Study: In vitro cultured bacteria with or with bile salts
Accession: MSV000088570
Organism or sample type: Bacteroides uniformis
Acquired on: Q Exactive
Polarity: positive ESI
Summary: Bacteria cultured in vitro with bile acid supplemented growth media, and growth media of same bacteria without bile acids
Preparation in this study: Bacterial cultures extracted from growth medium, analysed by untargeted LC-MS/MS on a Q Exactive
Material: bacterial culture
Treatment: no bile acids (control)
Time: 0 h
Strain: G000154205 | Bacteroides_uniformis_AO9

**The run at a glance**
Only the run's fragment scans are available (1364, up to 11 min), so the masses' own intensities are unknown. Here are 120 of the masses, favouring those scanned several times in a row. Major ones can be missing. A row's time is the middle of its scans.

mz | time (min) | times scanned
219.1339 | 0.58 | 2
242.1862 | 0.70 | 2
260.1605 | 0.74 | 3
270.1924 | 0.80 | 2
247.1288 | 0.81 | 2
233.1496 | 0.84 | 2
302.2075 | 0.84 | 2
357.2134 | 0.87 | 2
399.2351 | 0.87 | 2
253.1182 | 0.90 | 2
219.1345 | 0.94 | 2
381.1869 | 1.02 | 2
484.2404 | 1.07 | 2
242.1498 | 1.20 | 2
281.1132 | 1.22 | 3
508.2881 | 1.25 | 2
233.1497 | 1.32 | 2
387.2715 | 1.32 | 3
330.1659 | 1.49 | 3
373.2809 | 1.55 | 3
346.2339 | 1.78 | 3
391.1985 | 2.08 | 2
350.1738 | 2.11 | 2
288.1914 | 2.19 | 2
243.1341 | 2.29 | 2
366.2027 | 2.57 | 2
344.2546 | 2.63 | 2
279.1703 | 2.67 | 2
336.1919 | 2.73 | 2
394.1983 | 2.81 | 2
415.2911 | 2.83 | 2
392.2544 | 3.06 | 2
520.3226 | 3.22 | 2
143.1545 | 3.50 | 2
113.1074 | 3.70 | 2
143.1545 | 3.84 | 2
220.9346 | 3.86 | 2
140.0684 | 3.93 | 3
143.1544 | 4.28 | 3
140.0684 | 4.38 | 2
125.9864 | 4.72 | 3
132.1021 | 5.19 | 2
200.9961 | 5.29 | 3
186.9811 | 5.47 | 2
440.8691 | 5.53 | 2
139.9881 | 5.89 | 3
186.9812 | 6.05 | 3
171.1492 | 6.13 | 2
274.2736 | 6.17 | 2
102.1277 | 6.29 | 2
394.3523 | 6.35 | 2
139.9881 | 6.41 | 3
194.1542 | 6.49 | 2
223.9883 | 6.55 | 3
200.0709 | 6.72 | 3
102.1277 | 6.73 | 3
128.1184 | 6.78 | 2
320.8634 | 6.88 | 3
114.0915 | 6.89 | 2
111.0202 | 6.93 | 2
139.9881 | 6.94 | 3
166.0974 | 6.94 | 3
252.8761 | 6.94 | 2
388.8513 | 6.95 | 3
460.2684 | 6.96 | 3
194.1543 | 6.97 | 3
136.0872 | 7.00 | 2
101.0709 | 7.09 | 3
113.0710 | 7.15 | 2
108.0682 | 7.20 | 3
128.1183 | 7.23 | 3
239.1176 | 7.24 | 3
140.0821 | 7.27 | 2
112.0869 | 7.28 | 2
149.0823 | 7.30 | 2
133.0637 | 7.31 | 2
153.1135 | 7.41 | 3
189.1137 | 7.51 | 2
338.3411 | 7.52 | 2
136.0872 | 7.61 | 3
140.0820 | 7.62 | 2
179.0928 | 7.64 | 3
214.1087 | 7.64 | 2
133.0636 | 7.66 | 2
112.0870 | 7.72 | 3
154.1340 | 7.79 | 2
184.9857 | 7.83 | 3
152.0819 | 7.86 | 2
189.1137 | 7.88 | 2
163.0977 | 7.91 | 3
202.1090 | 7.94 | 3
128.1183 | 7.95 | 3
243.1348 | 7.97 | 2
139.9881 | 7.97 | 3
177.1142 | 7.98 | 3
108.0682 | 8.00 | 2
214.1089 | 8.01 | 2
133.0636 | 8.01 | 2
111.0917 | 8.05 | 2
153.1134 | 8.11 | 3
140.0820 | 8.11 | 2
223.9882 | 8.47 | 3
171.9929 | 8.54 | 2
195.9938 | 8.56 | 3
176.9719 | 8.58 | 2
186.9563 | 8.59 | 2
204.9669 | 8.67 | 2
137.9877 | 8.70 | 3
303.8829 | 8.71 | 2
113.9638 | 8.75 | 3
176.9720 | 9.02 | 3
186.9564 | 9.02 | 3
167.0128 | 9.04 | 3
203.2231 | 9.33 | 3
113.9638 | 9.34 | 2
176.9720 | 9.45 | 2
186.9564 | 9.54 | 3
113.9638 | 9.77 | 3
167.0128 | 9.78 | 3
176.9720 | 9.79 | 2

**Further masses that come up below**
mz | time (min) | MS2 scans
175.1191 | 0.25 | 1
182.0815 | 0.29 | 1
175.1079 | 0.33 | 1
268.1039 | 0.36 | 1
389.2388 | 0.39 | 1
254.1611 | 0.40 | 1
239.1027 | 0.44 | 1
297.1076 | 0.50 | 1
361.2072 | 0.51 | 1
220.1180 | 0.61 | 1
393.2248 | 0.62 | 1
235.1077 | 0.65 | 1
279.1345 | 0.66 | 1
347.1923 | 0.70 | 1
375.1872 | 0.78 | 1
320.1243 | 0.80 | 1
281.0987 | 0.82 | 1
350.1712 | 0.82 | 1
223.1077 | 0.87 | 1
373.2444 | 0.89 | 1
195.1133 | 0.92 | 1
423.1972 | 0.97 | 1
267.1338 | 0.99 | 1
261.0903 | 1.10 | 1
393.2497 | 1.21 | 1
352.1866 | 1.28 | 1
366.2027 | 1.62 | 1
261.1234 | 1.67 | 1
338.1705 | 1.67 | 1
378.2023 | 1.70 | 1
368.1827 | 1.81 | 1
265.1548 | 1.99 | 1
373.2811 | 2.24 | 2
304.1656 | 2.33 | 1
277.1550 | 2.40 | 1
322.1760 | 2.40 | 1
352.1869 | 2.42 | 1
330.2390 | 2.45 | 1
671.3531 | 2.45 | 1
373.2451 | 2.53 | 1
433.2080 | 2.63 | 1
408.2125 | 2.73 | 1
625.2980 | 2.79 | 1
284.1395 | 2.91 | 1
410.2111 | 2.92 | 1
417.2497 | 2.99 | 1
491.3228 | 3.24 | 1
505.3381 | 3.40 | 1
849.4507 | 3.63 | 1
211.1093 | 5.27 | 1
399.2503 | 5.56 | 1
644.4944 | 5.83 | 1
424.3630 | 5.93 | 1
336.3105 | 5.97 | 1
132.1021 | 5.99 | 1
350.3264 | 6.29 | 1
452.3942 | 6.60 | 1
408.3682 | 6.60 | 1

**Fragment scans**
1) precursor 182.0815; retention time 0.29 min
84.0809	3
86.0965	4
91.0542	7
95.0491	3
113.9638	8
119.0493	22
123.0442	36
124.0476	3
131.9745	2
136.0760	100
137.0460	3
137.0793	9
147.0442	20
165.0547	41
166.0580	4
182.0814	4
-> [M+H]+ of Tyrosine (C9H11NO3); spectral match. NC(Cc1ccc(O)cc1)C(=O)O.
Annotated peaks:
- 182.0814 = C9H12NO3+ (precursor)
- 165.0547 = C9H9O3+
- 147.0442 = C9H7O2+
- 136.0760 = C8H10NO+
- 123.0442 = C7H7O2+
- 119.0493 = C8H7O+
- 95.0491 = C6H7O+
- 91.0542 = C7H7+

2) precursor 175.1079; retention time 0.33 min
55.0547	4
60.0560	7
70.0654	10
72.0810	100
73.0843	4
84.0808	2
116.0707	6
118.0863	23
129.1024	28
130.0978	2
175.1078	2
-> Level 2: Gly-Val | C7H14N2O3 | [M+H]+ | CC(C)C(NC(=O)CN)C(=O)O.
Annotated peaks:
- 175.1078 = C7H15N2O3+ (precursor)
- 118.0863 = C5H12NO2+ (*NC(C(=O)O)C(C)C)
- 116.0707 = C5H10NO2+ (*NC(C(=O)O)C(C)C)
- 84.0808 = C5H10N+
- 72.0810 = C4H10N+ valine immonium
- 70.0654 = C4H8N+
- 55.0547 = C4H7+

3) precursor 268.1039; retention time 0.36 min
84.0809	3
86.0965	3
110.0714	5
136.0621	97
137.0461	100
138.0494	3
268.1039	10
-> Likely Adenosine, Nc1ncnc2c1ncn2C1OC(CO)C(O)C1O (C10H13N5O4, [M+H]+). Estimated probability 0.80. Class: Purine nucleosides.
Possible structures for C10H13N5O4 [M+H]+ (probability):
- Adenosine, Nc1ncnc2c1ncn2C1OC(CO)C(O)C1O: 80%
- not listed: 20%
Annotated peaks:
- 268.1039 = C10H14N5O4+ (precursor)
- 137.0461 = C5H5N4O+
- 136.0621 = C5H6N5+ protonated adenine
- 110.0714 = C5H8N3+

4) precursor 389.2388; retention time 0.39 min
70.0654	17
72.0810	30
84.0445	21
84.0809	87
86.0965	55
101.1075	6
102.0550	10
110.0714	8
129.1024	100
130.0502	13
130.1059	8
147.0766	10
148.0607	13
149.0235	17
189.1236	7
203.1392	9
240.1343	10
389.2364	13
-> Tentatively glutamylleucyllysine, CC(C)CC(NC(=O)C(N)CCC(=O)O)C(=O)NC(CCCCN)C(=O)O or a related isomer (C17H32N4O6, [M+H]+). Estimated probability 0.52.
Possible structures for C17H32N4O6 [M+H]+ (probability):
- glutamylleucyllysine, CC(C)CC(NC(=O)C(N)CCC(=O)O)C(=O)NC(CCCCN)C(=O)O: 20%
- leucylglutamyllysine, CC(C)CC(N)C(=O)NC(CCC(=O)O)C(=O)NC(CCCCN)C(=O)O: 9%
- glutamylisoleucyllysine, CCC(C)C(NC(=O)C(N)CCC(=O)O)C(=O)NC(CCCCN)C(=O)O: 6%
- IEK, CCC(C)C(N)C(=O)NC(CCC(=O)O)C(=O)NC(CCCCN)C(=O)O: 4%
- not listed: 61%
Annotated peaks:
- 389.2364 = C17H33N4O6+ (precursor)
- 240.1343 = C11H18N3O3+
- 203.1392 = C9H19N2O3+
- 189.1236 = C8H17N2O3+
- 149.0235 = C8H5O3+
- 148.0607 = C5H10NO4+
- 147.0766 = C5H11N2O3+
- 130.0502 = C5H8NO3+
- 110.0714 = C5H8N3+
- 102.0550 = C4H8NO2+
- 101.1075 = C5H13N2+
- 86.0965 = C5H12N+
- 84.0809 = C5H10N+
- 84.0445 = C4H6NO+
- 72.0810 = C4H10N+
- 70.0654 = C4H8N+

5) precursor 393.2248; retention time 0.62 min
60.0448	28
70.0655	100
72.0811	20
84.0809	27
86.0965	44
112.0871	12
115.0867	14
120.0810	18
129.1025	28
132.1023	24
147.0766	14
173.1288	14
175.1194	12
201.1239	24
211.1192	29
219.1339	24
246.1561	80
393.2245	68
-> Tentatively Ala-Arg-Phe, CC(N)C(=O)NC(CCCN=C(N)N)C(=O)NC(Cc1ccccc1)C(=O)O or a related isomer (C18H28N6O4, [M+H]+). Estimated probability 0.52. Class: Polypeptides.
Possible structures for C18H28N6O4 [M+H]+ (probability):
- Ala-Arg-Phe, CC(N)C(=O)NC(CCCN=C(N)N)C(=O)NC(Cc1ccccc1)C(=O)O: 18%
- Phe-Ala-Arg, CC(NC(=O)C(N)Cc1ccccc1)C(=O)NC(CCCNC(=N)N)C(=O)O: 12%
- not listed: 70%
Annotated peaks:
- 393.2245 = C18H29N6O4+ (precursor)
- 246.1561 = C9H20N5O3+
- 219.1339 = C9H19N2O4+
- 211.1192 = C9H15N4O2+
- 201.1239 = C9H17N2O3+
- 175.1194 = C6H15N4O2+
- 173.1288 = C8H17N2O2+
- 147.0766 = C5H11N2O3+
- 132.1023 = C6H14NO2+
- 120.0810 = C8H10N+
- 115.0867 = C5H11N2O+
- 112.0871 = C5H10N3+
- 86.0965 = C5H12N+
- 84.0809 = C5H10N+
- 72.0811 = C4H10N+
- 70.0655 = C4H8N+
- 60.0448 = C2H6NO+

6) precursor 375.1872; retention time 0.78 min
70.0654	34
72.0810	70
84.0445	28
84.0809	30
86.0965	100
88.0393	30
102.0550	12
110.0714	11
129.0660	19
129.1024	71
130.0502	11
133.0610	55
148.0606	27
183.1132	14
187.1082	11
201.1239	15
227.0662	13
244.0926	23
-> Tentatively Leu-Asp-Gln, CC(C)CC(N)C(=O)NC(CC(=O)O)C(=O)NC(CCC(N)=O)C(=O)O or a related isomer (C15H26N4O7, [M+H]+). Estimated probability 0.52.
Annotated peaks:
- 244.0926 = C9H14N3O5+
- 227.0662 = C9H11N2O5+
- 201.1239 = C9H17N2O3+
- 187.1082 = C8H15N2O3+
- 183.1132 = C9H15N2O2+
- 148.0606 = C5H10NO4+
- 133.0610 = C4H9N2O3+
- 130.0502 = C5H8NO3+
- 129.0660 = C5H9N2O2+
- 110.0714 = C5H8N3+
- 102.0550 = C4H8NO2+
- 88.0393 = C3H6NO2+
- 86.0965 = C5H12N+
- 84.0809 = C5H10N+
- 84.0445 = C4H6NO+
- 72.0810 = C4H10N+
- 70.0654 = C4H8N+

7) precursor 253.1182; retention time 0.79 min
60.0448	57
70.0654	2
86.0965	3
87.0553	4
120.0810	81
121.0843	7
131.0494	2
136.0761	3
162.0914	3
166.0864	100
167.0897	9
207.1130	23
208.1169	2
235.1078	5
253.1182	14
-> Neutral formula C12H16N2O4 ([M+H]+); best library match Ser-phe, SMILES NC(CO)C(=O)NC(Cc1ccccc1)C(=O)O.
Annotated peaks:
- 253.1182 = C12H17N2O4+ (precursor)
- 235.1078 = C12H15N2O3+
- 207.1130 = C11H15N2O2+
- 166.0864 = C9H12NO2+ (*NC(Cc1ccccc1)C(=O)O)
- 162.0914 = C10H12NO+
- 136.0761 = C8H10NO+
- 131.0494 = C9H7O+
- 120.0810 = C8H10N+ phenylalanine immonium
- 87.0553 = C3H7N2O+
- 86.0965 = C5H12N+
- 70.0654 = C4H8N+
- 60.0448 = C2H6NO+

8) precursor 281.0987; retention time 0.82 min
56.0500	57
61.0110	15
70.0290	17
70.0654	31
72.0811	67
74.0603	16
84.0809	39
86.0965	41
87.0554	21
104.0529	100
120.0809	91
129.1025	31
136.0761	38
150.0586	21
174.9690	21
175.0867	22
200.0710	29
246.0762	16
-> [M+H]+ of C10H20N2O3S2; probably H-met-met-oh, CSCCC(N)C(=O)NC(CCSC)C(=O)O or a near isomer. Estimated probability 0.73. Class: Carboxylic acids and derivatives.
Annotated peaks:
- 150.0586 = C5H12NO2S+
- 136.0761 = C8H10NO+
- 120.0809 = C8H10N+
- 104.0529 = C4H10NS+
- 87.0554 = C3H7N2O+
- 86.0965 = C5H12N+
- 84.0809 = C5H10N+
- 74.0603 = C3H8NO+
- 72.0811 = C4H10N+
- 70.0654 = C4H8N+
- 70.0290 = C3H4NO+
- 61.0110 = C2H5S+
- 56.0500 = C3H6N+

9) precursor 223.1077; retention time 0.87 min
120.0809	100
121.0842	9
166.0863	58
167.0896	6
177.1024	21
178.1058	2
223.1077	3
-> [M+H]+ of Glycyl-L-phenylalanine (C11H14N2O3); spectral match. NCC(=O)NC(Cc1ccccc1)C(=O)O. Class: Organic acids and derivatives > Carboxylic acids and derivatives.
Annotated peaks:
- 223.1077 = C11H15N2O3+ (precursor)
- 177.1024 = C10H13N2O+
- 166.0863 = C9H12NO2+ (*NC(Cc1ccccc1)C(=O)O)
- 120.0809 = C8H10N+ phenylalanine immonium

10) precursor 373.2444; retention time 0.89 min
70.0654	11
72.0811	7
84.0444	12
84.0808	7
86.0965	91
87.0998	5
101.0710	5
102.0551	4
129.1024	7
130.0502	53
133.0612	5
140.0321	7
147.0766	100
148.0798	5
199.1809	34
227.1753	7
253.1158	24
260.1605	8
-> Tentatively Ile-Ile-Gln, CCC(C)C(N)C(=O)NC(C(=O)NC(CCC(N)=O)C(=O)O)C(C)CC or a related isomer (C17H32N4O5, [M+H]+). Estimated probability 0.52.
Possible structures for C17H32N4O5 [M+H]+ (probability):
- Ile-Ile-Gln, CCC(C)C(N)C(=O)NC(C(=O)NC(CCC(N)=O)C(=O)O)C(C)CC: 12%
- Ile-Leu-Gln, CCC(C)C(N)C(=O)NC(CC(C)C)C(=O)NC(CCC(N)=O)C(=O)O: 4%
- Leu-Leu-Gln, CC(C)CC(N)C(=O)NC(CC(C)C)C(=O)NC(CCC(N)=O)C(=O)O: 3%
- not listed: 81%
Annotated peaks:
- 260.1605 = C11H22N3O4+
- 227.1753 = C12H23N2O2+
- 199.1809 = C11H23N2O+
- 147.0766 = C5H11N2O3+
- 133.0612 = C4H9N2O3+
- 130.0502 = C5H8NO3+
- 101.0710 = C4H9N2O+
- 86.0965 = C5H12N+
- 84.0808 = C5H10N+
- 84.0444 = C4H6NO+
- 72.0811 = C4H10N+
- 70.0654 = C4H8N+

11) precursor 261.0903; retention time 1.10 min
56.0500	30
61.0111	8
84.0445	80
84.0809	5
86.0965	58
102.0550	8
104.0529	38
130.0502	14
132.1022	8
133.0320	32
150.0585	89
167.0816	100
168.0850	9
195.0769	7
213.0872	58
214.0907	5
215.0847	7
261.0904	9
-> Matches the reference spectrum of PyroGlu-Met. Formula C10H16N2O4S, ion [M+H]+, structure CSCCC(NC(=O)C1CCC(=O)N1)C(=O)O. Compound class: Carboxylic acids and derivatives.
Annotated peaks:
- 261.0904 = C10H17N2O4S+ (precursor)
- 215.0847 = C9H15N2O2S+
- 213.0872 = C9H13N2O4+
- 195.0769 = C9H11N2O3+
- 167.0816 = C8H11N2O2+
- 150.0585 = C5H12NO2S+ (*NC(CCSC)C(=O)O)
- 133.0320 = C5H9O2S+ (*C(CCSC)C(=O)O)
- 132.1022 = C6H14NO2+
- 130.0502 = C5H8NO3+
- 104.0529 = C4H10NS+
- 102.0550 = C4H8NO2+
- 86.0965 = C5H12N+
- 84.0809 = C5H10N+
- 84.0445 = C4H6NO+ (*C1CCC(=O)N1)

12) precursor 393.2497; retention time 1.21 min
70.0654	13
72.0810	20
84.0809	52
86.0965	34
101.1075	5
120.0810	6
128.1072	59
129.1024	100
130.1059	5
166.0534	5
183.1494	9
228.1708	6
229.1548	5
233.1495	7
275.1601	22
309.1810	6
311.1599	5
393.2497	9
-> Tentatively Lys-Val-Phe, CC(C)C(NC(=O)C(N)CCCCN)C(=O)NC(Cc1ccccc1)C(=O)O or a related isomer (C20H32N4O4, [M+H]+). Estimated probability 0.51. Class: Polypeptides.
Possible structures for C20H32N4O4 [M+H]+ (probability):
- Lys-Val-Phe, CC(C)C(NC(=O)C(N)CCCCN)C(=O)NC(Cc1ccccc1)C(=O)O: 16%
- not listed: 84%
Annotated peaks:
- 393.2497 = C20H33N4O4+ (precursor)
- 309.1810 = C16H25N2O4+
- 233.1495 = C10H21N2O4+
- 229.1548 = C11H21N2O3+
- 228.1708 = C11H22N3O2+
- 183.1494 = C10H19N2O+
- 128.1072 = C7H14NO+
- 120.0810 = C8H10N+
- 101.1075 = C5H13N2+
- 86.0965 = C5H12N+
- 84.0809 = C5H10N+
- 72.0810 = C4H10N+
- 70.0654 = C4H8N+

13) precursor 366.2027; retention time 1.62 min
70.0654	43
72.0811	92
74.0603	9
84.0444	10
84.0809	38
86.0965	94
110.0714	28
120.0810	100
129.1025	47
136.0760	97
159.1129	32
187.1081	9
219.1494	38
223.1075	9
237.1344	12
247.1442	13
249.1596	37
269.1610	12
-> Tentatively Tyr-Ile-Ala, CCC(C)C(NC(=O)C(N)Cc1ccc(O)cc1)C(=O)NC(C)C(=O)O or a related isomer (C18H27N3O5, [M+H]+). Estimated probability 0.50.
Annotated peaks:
- 249.1596 = C14H21N2O2+
- 247.1442 = C14H19N2O2+
- 223.1075 = C11H15N2O3+
- 219.1494 = C13H19N2O+
- 187.1081 = C8H15N2O3+
- 159.1129 = C7H15N2O2+
- 136.0760 = C8H10NO+
- 120.0810 = C8H10N+
- 110.0714 = C5H8N3+
- 86.0965 = C5H12N+
- 84.0809 = C5H10N+
- 84.0444 = C4H6NO+
- 74.0603 = C3H8NO+
- 72.0811 = C4H10N+
- 70.0654 = C4H8N+

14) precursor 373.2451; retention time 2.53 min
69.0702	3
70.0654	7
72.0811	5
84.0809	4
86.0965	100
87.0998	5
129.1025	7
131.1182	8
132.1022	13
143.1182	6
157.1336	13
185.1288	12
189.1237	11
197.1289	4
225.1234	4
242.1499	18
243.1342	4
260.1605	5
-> Tentatively Gln-Leu-Ile, CCC(C)C(NC(=O)C(CC(C)C)NC(=O)C(N)CCC(N)=O)C(=O)O or a related isomer (C17H32N4O5, [M+H]+). Estimated probability 0.51.
Annotated peaks:
- 260.1605 = C11H22N3O4+
- 243.1342 = C11H19N2O4+
- 242.1499 = C11H20N3O3+
- 225.1234 = C11H17N2O3+
- 197.1289 = C10H17N2O2+
- 189.1237 = C8H17N2O3+
- 185.1288 = C9H17N2O2+
- 157.1336 = C8H17N2O+
- 143.1182 = C7H15N2O+
- 132.1022 = C6H14NO2+
- 131.1182 = C6H15N2O+
- 86.0965 = C5H12N+
- 72.0811 = C4H10N+
- 70.0654 = C4H8N+

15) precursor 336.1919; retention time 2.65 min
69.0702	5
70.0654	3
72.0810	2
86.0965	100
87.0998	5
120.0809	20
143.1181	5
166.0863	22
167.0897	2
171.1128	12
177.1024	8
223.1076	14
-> Tentatively Ile-Gly-Phe, CCC(C)C(N)C(=O)NCC(=O)NC(Cc1ccccc1)C(=O)O or a related isomer (C17H25N3O4, [M+H]+). Estimated probability 0.61. Class: Polypeptides.
Annotated peaks:
- 223.1076 = C11H15N2O3+
- 177.1024 = C10H13N2O+
- 171.1128 = C8H15N2O2+
- 166.0863 = C9H12NO2+
- 143.1181 = C7H15N2O+
- 120.0809 = C8H10N+
- 86.0965 = C5H12N+
- 69.0702 = C5H9+

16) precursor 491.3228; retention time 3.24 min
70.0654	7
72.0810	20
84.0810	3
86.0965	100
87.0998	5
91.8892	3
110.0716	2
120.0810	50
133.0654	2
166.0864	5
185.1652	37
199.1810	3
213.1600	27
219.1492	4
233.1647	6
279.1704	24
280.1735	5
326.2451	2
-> Tentatively CC(C)CC(N)C(=O)NC(CC(C)C)C(=O)NC(C(=O)NC(Cc1ccccc1)C(=O)O)C(C)C or a related isomer (C26H42N4O5, [M+H]+). Estimated probability 0.53. Class: Polypeptides.
Annotated peaks:
- 279.1704 = C15H23N2O3+
- 233.1647 = C14H21N2O+
- 213.1600 = C11H21N2O2+
- 185.1652 = C10H21N2O+
- 166.0864 = C9H12NO2+
- 120.0810 = C8H10N+
- 86.0965 = C5H12N+
- 72.0810 = C4H10N+
- 70.0654 = C4H8N+

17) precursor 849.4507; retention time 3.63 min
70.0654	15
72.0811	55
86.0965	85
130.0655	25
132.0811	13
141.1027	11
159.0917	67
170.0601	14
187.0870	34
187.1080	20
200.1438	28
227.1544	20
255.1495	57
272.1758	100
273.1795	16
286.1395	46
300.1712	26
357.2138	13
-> Tentatively CCC(C)C(NC(=O)C(N)Cc1c[nH]c2ccccc12)C(=O)NC(CC(C)C)C(=O)NCC(=O)NC(CC(=O)O)C(=O)NC(C(=O)NC(Cc1ccccc1)C(=O)O)C(C)C or a related isomer (C43H60N8O10, [M+H]+). Estimated probability 0.52. Class: Polypeptides.
Annotated peaks:
- 300.1712 = C17H22N3O2+
- 286.1395 = C12H20N3O5+
- 272.1758 = C16H22N3O+
- 255.1495 = C16H19N2O+
- 227.1544 = C15H19N2+
- 200.1438 = C14H18N+
- 187.1080 = C8H15N2O3+
- 187.0870 = C11H11N2O+
- 170.0601 = C11H8NO+
- 159.0917 = C10H11N2+
- 141.1027 = C7H13N2O+
- 132.0811 = C9H10N+
- 130.0655 = C9H8N+
- 86.0965 = C5H12N+
- 72.0811 = C4H10N+
- 70.0654 = C4H8N+

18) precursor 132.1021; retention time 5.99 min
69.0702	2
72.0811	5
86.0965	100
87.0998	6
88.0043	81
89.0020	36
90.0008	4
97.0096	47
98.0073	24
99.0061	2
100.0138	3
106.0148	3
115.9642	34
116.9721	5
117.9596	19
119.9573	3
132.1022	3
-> Tentatively Leucine, CC(C)CC(N)C(=O)O or a related isomer (C6H13NO2, [M+H]+). Much of the strong signal is not assigned to this ion.

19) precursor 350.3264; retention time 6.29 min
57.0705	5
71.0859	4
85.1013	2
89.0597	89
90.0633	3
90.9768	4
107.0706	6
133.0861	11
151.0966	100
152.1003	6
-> Tentatively 2-[2-(2-tridecoxyethoxy)ethoxy]ethanol, CCCCCCCCCCCCCOCCOCCOCCO or a related isomer (C19H40O4, [M+NH4]+). Estimated probability 0.50. Class: Organooxygen compounds.
Annotated peaks:
- 151.0966 = C6H15O4+
- 107.0706 = C4H11O3+
- 57.0705 = C4H9+

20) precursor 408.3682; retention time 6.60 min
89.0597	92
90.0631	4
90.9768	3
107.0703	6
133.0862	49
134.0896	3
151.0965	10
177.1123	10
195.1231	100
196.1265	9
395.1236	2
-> Tentatively 2-[2-[2-(2-tetradecoxyethoxy)ethoxy]ethoxy]ethanol, CCCCCCCCCCCCCCOCCOCCOCCOCCO or a related isomer (C22H46O5, [M+NH4]+). Estimated probability 0.63.
Annotated peaks:
- 195.1231 = C8H19O5+
- 151.0965 = C6H15O4+
- 107.0703 = C4H11O3+

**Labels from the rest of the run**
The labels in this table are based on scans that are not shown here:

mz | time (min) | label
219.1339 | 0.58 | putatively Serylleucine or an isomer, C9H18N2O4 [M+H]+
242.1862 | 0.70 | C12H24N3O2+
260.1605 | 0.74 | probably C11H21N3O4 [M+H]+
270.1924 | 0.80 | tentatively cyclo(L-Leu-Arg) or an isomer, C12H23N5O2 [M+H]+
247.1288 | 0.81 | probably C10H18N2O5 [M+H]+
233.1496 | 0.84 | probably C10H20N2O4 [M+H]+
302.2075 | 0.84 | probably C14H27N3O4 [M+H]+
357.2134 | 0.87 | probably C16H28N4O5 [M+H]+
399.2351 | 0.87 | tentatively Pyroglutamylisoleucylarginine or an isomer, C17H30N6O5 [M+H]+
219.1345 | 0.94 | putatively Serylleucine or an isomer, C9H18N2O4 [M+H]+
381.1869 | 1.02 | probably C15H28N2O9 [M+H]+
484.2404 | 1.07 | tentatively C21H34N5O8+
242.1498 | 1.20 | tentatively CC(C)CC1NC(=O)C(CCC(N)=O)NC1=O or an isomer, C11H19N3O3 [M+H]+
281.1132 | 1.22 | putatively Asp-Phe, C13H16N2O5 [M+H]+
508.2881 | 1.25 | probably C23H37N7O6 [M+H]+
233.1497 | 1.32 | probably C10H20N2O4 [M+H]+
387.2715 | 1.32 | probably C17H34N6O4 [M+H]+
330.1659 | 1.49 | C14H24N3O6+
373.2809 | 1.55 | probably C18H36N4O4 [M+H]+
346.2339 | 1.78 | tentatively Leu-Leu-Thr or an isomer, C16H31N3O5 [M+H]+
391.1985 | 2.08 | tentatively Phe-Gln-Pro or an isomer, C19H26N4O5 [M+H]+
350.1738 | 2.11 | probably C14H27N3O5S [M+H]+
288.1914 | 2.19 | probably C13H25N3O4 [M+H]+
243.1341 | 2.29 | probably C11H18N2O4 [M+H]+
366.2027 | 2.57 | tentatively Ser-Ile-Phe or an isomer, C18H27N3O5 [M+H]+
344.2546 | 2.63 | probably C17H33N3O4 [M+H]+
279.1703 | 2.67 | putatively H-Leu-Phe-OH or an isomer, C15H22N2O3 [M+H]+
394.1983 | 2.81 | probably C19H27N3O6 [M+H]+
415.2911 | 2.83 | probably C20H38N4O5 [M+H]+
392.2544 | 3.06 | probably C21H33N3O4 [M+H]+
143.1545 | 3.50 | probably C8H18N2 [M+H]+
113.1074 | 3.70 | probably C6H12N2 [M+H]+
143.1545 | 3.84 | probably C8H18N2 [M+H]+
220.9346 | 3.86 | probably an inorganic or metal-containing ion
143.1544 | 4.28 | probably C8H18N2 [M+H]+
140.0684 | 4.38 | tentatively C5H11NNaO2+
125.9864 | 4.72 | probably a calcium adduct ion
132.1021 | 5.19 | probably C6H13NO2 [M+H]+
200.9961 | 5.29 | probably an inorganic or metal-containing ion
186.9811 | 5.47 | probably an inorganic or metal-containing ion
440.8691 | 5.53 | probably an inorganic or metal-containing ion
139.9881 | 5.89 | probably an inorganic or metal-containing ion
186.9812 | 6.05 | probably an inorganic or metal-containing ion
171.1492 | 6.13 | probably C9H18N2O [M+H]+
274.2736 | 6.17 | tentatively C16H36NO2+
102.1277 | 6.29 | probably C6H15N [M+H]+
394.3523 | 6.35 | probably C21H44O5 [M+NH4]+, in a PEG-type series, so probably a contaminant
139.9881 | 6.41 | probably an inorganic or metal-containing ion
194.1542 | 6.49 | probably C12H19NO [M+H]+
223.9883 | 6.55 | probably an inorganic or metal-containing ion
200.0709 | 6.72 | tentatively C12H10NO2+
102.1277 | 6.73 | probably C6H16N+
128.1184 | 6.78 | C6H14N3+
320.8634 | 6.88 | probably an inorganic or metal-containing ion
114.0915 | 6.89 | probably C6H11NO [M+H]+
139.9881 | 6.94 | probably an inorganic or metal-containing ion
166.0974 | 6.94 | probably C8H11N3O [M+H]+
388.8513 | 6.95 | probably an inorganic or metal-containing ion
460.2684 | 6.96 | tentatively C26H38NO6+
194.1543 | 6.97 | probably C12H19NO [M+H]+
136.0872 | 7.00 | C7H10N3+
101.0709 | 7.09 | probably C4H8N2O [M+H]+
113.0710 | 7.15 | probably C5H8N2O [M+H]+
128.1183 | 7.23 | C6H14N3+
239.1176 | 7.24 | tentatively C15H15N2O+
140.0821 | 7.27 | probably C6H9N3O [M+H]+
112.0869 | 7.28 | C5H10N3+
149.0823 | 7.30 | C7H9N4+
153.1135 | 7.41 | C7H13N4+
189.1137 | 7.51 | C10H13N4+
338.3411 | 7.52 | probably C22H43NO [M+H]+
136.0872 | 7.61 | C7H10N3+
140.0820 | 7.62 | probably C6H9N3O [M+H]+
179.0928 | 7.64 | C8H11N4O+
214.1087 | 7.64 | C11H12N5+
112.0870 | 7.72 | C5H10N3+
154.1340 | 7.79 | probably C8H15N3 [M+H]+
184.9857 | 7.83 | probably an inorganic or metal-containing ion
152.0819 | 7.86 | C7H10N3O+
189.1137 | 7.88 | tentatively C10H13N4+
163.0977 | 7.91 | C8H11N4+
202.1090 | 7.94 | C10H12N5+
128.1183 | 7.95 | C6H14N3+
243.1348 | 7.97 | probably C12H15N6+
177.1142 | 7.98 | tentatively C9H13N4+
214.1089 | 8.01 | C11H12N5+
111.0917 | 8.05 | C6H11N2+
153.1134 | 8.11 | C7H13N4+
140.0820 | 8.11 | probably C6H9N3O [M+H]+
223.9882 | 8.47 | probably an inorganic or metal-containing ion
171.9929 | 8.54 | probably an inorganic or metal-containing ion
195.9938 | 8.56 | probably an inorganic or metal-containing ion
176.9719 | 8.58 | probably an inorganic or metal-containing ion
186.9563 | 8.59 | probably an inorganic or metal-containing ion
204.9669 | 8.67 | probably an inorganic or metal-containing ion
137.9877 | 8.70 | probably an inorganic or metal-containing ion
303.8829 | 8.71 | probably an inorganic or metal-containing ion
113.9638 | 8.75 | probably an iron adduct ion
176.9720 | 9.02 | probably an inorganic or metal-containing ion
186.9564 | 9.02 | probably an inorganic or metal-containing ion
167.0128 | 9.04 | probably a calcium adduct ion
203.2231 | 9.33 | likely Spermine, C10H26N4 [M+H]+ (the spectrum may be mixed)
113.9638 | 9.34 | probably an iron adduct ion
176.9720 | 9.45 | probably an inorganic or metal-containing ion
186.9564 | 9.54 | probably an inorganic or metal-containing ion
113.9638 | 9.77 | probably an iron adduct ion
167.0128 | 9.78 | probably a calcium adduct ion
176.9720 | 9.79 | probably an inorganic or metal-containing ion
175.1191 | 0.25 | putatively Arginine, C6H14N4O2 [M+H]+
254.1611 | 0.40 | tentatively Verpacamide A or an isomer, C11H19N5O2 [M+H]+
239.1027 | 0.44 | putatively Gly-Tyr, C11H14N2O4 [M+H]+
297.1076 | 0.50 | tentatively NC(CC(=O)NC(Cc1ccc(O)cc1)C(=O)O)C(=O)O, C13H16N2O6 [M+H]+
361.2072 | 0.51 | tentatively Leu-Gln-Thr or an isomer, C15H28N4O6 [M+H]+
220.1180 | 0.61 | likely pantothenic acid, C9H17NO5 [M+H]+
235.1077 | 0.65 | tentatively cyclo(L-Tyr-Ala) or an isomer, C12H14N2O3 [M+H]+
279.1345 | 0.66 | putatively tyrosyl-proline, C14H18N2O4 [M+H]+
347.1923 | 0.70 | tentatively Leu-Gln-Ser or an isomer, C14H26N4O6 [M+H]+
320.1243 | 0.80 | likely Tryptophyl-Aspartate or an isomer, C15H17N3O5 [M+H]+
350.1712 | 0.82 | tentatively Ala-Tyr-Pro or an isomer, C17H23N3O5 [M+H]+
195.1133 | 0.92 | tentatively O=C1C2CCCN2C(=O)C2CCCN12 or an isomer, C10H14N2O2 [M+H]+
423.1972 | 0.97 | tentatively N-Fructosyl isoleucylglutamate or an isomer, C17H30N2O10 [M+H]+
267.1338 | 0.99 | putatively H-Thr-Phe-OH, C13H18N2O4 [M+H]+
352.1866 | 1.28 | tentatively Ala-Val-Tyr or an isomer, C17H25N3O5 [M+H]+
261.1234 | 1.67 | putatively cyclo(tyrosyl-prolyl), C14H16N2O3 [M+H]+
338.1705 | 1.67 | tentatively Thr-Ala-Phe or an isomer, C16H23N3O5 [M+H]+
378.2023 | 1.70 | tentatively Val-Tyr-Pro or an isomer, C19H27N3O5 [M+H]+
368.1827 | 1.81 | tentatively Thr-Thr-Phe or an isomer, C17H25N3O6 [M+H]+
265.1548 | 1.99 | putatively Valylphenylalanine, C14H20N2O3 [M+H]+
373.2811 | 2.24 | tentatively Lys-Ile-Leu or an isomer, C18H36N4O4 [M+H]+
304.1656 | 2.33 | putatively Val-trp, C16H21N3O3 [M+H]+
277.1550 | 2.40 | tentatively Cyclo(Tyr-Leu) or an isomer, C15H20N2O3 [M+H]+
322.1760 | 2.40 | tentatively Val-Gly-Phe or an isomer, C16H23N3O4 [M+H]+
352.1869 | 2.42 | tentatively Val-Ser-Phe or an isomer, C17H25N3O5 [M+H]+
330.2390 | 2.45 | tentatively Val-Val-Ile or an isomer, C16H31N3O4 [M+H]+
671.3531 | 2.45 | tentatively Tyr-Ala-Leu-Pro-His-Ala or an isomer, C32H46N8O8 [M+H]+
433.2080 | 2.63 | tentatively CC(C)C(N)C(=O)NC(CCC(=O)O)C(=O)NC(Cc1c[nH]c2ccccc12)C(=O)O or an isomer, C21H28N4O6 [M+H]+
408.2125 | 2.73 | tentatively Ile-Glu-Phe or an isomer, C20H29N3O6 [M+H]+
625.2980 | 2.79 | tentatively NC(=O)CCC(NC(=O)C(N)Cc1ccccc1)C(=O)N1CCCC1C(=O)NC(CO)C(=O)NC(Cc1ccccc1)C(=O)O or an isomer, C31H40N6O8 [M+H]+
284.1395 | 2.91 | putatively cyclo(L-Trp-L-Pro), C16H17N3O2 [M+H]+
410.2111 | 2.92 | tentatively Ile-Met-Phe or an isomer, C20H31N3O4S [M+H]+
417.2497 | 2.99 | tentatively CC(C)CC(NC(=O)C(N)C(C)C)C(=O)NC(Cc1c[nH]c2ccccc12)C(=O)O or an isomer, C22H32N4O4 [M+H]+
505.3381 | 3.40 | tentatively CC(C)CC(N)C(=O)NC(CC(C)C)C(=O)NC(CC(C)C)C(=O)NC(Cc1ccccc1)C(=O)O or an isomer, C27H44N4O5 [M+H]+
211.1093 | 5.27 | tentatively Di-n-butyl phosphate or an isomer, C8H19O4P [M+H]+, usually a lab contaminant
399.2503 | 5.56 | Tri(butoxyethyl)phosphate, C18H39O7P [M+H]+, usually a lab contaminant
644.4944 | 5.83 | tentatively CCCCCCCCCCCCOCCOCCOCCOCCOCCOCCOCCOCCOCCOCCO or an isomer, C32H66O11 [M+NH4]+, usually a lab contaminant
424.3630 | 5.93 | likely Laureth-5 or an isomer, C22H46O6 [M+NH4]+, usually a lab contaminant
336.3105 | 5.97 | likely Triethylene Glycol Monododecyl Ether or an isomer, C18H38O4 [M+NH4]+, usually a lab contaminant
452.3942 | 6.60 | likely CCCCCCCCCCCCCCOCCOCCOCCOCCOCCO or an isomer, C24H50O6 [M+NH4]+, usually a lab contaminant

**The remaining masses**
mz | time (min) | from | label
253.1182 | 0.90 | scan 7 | putatively Ser-phe, C12H16N2O4 [M+H]+
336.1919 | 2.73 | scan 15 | tentatively Ile-Gly-Phe or an isomer, C17H25N3O4 [M+H]+
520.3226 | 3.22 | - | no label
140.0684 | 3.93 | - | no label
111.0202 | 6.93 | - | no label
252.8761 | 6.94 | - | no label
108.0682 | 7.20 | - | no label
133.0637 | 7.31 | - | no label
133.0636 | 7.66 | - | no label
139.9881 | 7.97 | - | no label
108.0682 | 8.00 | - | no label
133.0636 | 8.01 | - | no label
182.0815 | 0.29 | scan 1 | putatively Tyrosine, C9H11NO3 [M+H]+
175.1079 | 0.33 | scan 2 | putatively Gly-Val, C7H14N2O3 [M+H]+
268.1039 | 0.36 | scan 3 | likely Adenosine, C10H13N5O4 [M+H]+
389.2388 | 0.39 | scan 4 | tentatively glutamylleucyllysine or an isomer, C17H32N4O6 [M+H]+
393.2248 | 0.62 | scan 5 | tentatively Ala-Arg-Phe or an isomer, C18H28N6O4 [M+H]+
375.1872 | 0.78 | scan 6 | tentatively Leu-Asp-Gln or an isomer, C15H26N4O7 [M+H]+
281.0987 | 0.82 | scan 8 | likely H-met-met-oh or an isomer, C10H20N2O3S2 [M+H]+
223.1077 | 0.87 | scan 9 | putatively Glycyl-L-phenylalanine, C11H14N2O3 [M+H]+
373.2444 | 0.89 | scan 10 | tentatively Ile-Ile-Gln or an isomer, C17H32N4O5 [M+H]+
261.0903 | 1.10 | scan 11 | putatively PyroGlu-Met, C10H16N2O4S [M+H]+
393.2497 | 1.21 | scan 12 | tentatively Lys-Val-Phe or an isomer, C20H32N4O4 [M+H]+
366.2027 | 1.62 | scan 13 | tentatively Tyr-Ile-Ala or an isomer, C18H27N3O5 [M+H]+
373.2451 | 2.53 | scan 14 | tentatively Gln-Leu-Ile or an isomer, C17H32N4O5 [M+H]+
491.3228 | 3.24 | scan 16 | tentatively CC(C)CC(N)C(=O)NC(CC(C)C)C(=O)NC(C(=O)NC(Cc1ccccc1)C(=O)O)C(C)C or an isomer, C26H42N4O5 [M+H]+
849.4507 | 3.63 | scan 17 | tentatively CCC(C)C(NC(=O)C(N)Cc1c[nH]c2ccccc12)C(=O)NC(CC(C)C)C(=O)NCC(=O)NC(CC(=O)O)C(=O)NC(C(=O)NC(Cc1ccccc1)C(=O)O)C(C)C or an isomer, C43H60N8O10 [M+H]+
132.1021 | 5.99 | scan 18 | tentatively Leucine or an isomer, C6H13NO2 [M+H]+ (the spectrum may be mixed)
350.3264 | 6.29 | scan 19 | tentatively 2-[2-(2-tridecoxyethoxy)ethoxy]ethanol or an isomer, C19H40O4 [M+NH4]+, usually a lab contaminant
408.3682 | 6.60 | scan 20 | tentatively 2-[2-[2-(2-tetradecoxyethoxy)ethoxy]ethoxy]ethanol or an isomer, C22H46O5 [M+NH4]+, usually a lab contaminant

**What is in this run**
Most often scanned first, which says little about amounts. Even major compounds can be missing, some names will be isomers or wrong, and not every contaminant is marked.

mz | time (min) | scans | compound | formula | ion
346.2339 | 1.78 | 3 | tentatively Leu-Leu-Thr or an isomer | C16H31N3O5 | [M+H]+
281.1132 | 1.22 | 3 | putatively Asp-Phe | C13H16N2O5 | [M+H]+
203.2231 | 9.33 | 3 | likely Spermine (the spectrum may be mixed) | C10H26N4 | [M+H]+
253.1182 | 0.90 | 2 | putatively Ser-phe | C12H16N2O4 | [M+H]+
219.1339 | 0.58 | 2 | putatively Serylleucine or an isomer | C9H18N2O4 | [M+H]+
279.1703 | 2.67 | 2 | putatively H-Leu-Phe-OH or an isomer | C15H22N2O3 | [M+H]+
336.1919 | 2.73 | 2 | tentatively Ile-Gly-Phe or an isomer | C17H25N3O4 | [M+H]+
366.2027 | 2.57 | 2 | tentatively Ser-Ile-Phe or an isomer | C18H27N3O5 | [M+H]+
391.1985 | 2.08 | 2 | tentatively Phe-Gln-Pro or an isomer | C19H26N4O5 | [M+H]+
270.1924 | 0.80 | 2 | tentatively cyclo(L-Leu-Arg) or an isomer | C12H23N5O2 | [M+H]+
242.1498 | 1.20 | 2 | tentatively CC(C)CC1NC(=O)C(CCC(N)=O)NC1=O or an isomer | C11H19N3O3 | [M+H]+
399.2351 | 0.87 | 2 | tentatively Pyroglutamylisoleucylarginine or an isomer | C17H30N6O5 | [M+H]+
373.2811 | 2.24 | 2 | tentatively Lys-Ile-Leu or an isomer | C18H36N4O4 | [M+H]+
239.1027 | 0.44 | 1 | putatively Gly-Tyr | C11H14N2O4 | [M+H]+
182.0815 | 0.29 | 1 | putatively Tyrosine | C9H11NO3 | [M+H]+
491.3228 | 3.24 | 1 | tentatively CC(C)CC(N)C(=O)NC(CC(C)C)C(=O)NC(C(=O)NC(Cc1ccccc1)C(=O)O)C(C)C or an isomer | C26H42N4O5 | [M+H]+
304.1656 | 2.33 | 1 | putatively Val-trp | C16H21N3O3 | [M+H]+
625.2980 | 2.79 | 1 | tentatively NC(=O)CCC(NC(=O)C(N)Cc1ccccc1)C(=O)N1CCCC1C(=O)NC(CO)C(=O)NC(Cc1ccccc1)C(=O)O or an isomer | C31H40N6O8 | [M+H]+
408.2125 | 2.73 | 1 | tentatively Ile-Glu-Phe or an isomer | C20H29N3O6 | [M+H]+
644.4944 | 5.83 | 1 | tentatively CCCCCCCCCCCCOCCOCCOCCOCCOCCOCCOCCOCCOCCOCCO or an isomer, usually a lab contaminant | C32H66O11 | [M+NH4]+
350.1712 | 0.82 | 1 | tentatively Ala-Tyr-Pro or an isomer | C17H23N3O5 | [M+H]+
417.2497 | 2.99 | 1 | tentatively CC(C)CC(NC(=O)C(N)C(C)C)C(=O)NC(Cc1c[nH]c2ccccc12)C(=O)O or an isomer | C22H32N4O4 | [M+H]+
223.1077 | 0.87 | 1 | putatively Glycyl-L-phenylalanine | C11H14N2O3 | [M+H]+
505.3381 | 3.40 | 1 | tentatively CC(C)CC(N)C(=O)NC(CC(C)C)C(=O)NC(CC(C)C)C(=O)NC(Cc1ccccc1)C(=O)O or an isomer | C27H44N4O5 | [M+H]+
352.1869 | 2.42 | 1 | tentatively Val-Ser-Phe or an isomer | C17H25N3O5 | [M+H]+
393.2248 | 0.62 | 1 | tentatively Ala-Arg-Phe or an isomer | C18H28N6O4 | [M+H]+
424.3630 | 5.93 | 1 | likely Laureth-5 or an isomer, usually a lab contaminant | C22H46O6 | [M+NH4]+
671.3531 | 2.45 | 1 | tentatively Tyr-Ala-Leu-Pro-His-Ala or an isomer | C32H46N8O8 | [M+H]+
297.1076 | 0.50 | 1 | tentatively NC(CC(=O)NC(Cc1ccc(O)cc1)C(=O)O)C(=O)O | C13H16N2O6 | [M+H]+
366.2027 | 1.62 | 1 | tentatively Tyr-Ile-Ala or an isomer | C18H27N3O5 | [M+H]+
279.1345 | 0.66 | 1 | putatively tyrosyl-proline | C14H18N2O4 | [M+H]+
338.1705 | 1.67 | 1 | tentatively Thr-Ala-Phe or an isomer | C16H23N3O5 | [M+H]+
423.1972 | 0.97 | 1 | tentatively N-Fructosyl isoleucylglutamate or an isomer | C17H30N2O10 | [M+H]+
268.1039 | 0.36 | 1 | likely Adenosine | C10H13N5O4 | [M+H]+
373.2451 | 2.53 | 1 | tentatively Gln-Leu-Ile or an isomer | C17H32N4O5 | [M+H]+
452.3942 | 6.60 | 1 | likely CCCCCCCCCCCCCCOCCOCCOCCOCCOCCO or an isomer, usually a lab contaminant | C24H50O6 | [M+NH4]+
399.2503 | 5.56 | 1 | Tri(butoxyethyl)phosphate, usually a lab contaminant | C18H39O7P | [M+H]+
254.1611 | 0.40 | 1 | tentatively Verpacamide A or an isomer | C11H19N5O2 | [M+H]+
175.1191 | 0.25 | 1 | putatively Arginine | C6H14N4O2 | [M+H]+
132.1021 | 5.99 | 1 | tentatively Leucine or an isomer (the spectrum may be mixed) | C6H13NO2 | [M+H]+
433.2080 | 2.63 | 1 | tentatively CC(C)C(N)C(=O)NC(CCC(=O)O)C(=O)NC(Cc1c[nH]c2ccccc12)C(=O)O or an isomer | C21H28N4O6 | [M+H]+
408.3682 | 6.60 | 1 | tentatively 2-[2-[2-(2-tetradecoxyethoxy)ethoxy]ethoxy]ethanol or an isomer, usually a lab contaminant | C22H46O5 | [M+NH4]+
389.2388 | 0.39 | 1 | tentatively glutamylleucyllysine or an isomer | C17H32N4O6 | [M+H]+
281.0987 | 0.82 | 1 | likely H-met-met-oh or an isomer | C10H20N2O3S2 | [M+H]+
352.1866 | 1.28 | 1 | tentatively Ala-Val-Tyr or an isomer | C17H25N3O5 | [M+H]+
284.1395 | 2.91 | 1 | putatively cyclo(L-Trp-L-Pro) | C16H17N3O2 | [M+H]+
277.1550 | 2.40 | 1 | tentatively Cyclo(Tyr-Leu) or an isomer | C15H20N2O3 | [M+H]+
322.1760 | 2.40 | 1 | tentatively Val-Gly-Phe or an isomer | C16H23N3O4 | [M+H]+
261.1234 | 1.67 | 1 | putatively cyclo(tyrosyl-prolyl) | C14H16N2O3 | [M+H]+
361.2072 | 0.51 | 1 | tentatively Leu-Gln-Thr or an isomer | C15H28N4O6 | [M+H]+
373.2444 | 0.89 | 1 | tentatively Ile-Ile-Gln or an isomer | C17H32N4O5 | [M+H]+
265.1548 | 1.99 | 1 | putatively Valylphenylalanine | C14H20N2O3 | [M+H]+
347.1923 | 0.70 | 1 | tentatively Leu-Gln-Ser or an isomer | C14H26N4O6 | [M+H]+
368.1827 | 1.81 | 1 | tentatively Thr-Thr-Phe or an isomer | C17H25N3O6 | [M+H]+
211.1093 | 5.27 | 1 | tentatively Di-n-butyl phosphate or an isomer, usually a lab contaminant | C8H19O4P | [M+H]+
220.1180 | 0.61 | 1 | likely pantothenic acid | C9H17NO5 | [M+H]+
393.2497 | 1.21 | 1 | tentatively Lys-Val-Phe or an isomer | C20H32N4O4 | [M+H]+
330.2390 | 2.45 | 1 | tentatively Val-Val-Ile or an isomer | C16H31N3O4 | [M+H]+
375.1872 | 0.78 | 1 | tentatively Leu-Asp-Gln or an isomer | C15H26N4O7 | [M+H]+
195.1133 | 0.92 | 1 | tentatively O=C1C2CCCN2C(=O)C2CCCN12 or an isomer | C10H14N2O2 | [M+H]+
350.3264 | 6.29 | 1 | tentatively 2-[2-(2-tridecoxyethoxy)ethoxy]ethanol or an isomer, usually a lab contaminant | C19H40O4 | [M+NH4]+
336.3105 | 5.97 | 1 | likely Triethylene Glycol Monododecyl Ether or an isomer, usually a lab contaminant | C18H38O4 | [M+NH4]+
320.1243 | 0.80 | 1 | likely Tryptophyl-Aspartate or an isomer | C15H17N3O5 | [M+H]+
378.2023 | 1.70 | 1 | tentatively Val-Tyr-Pro or an isomer | C19H27N3O5 | [M+H]+
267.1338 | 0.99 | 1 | putatively H-Thr-Phe-OH | C13H18N2O4 | [M+H]+
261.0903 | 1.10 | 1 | putatively PyroGlu-Met | C10H16N2O4S | [M+H]+
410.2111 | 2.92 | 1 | tentatively Ile-Met-Phe or an isomer | C20H31N3O4S | [M+H]+
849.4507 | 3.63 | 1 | tentatively CCC(C)C(NC(=O)C(N)Cc1c[nH]c2ccccc12)C(=O)NC(CC(C)C)C(=O)NCC(=O)NC(CC(=O)O)C(=O)NC(C(=O)NC(Cc1ccccc1)C(=O)O)C(C)C or an isomer | C43H60N8O10 | [M+H]+
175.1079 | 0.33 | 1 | putatively Gly-Val | C7H14N2O3 | [M+H]+
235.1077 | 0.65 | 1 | tentatively cyclo(L-Tyr-Ala) or an isomer | C12H14N2O3 | [M+H]+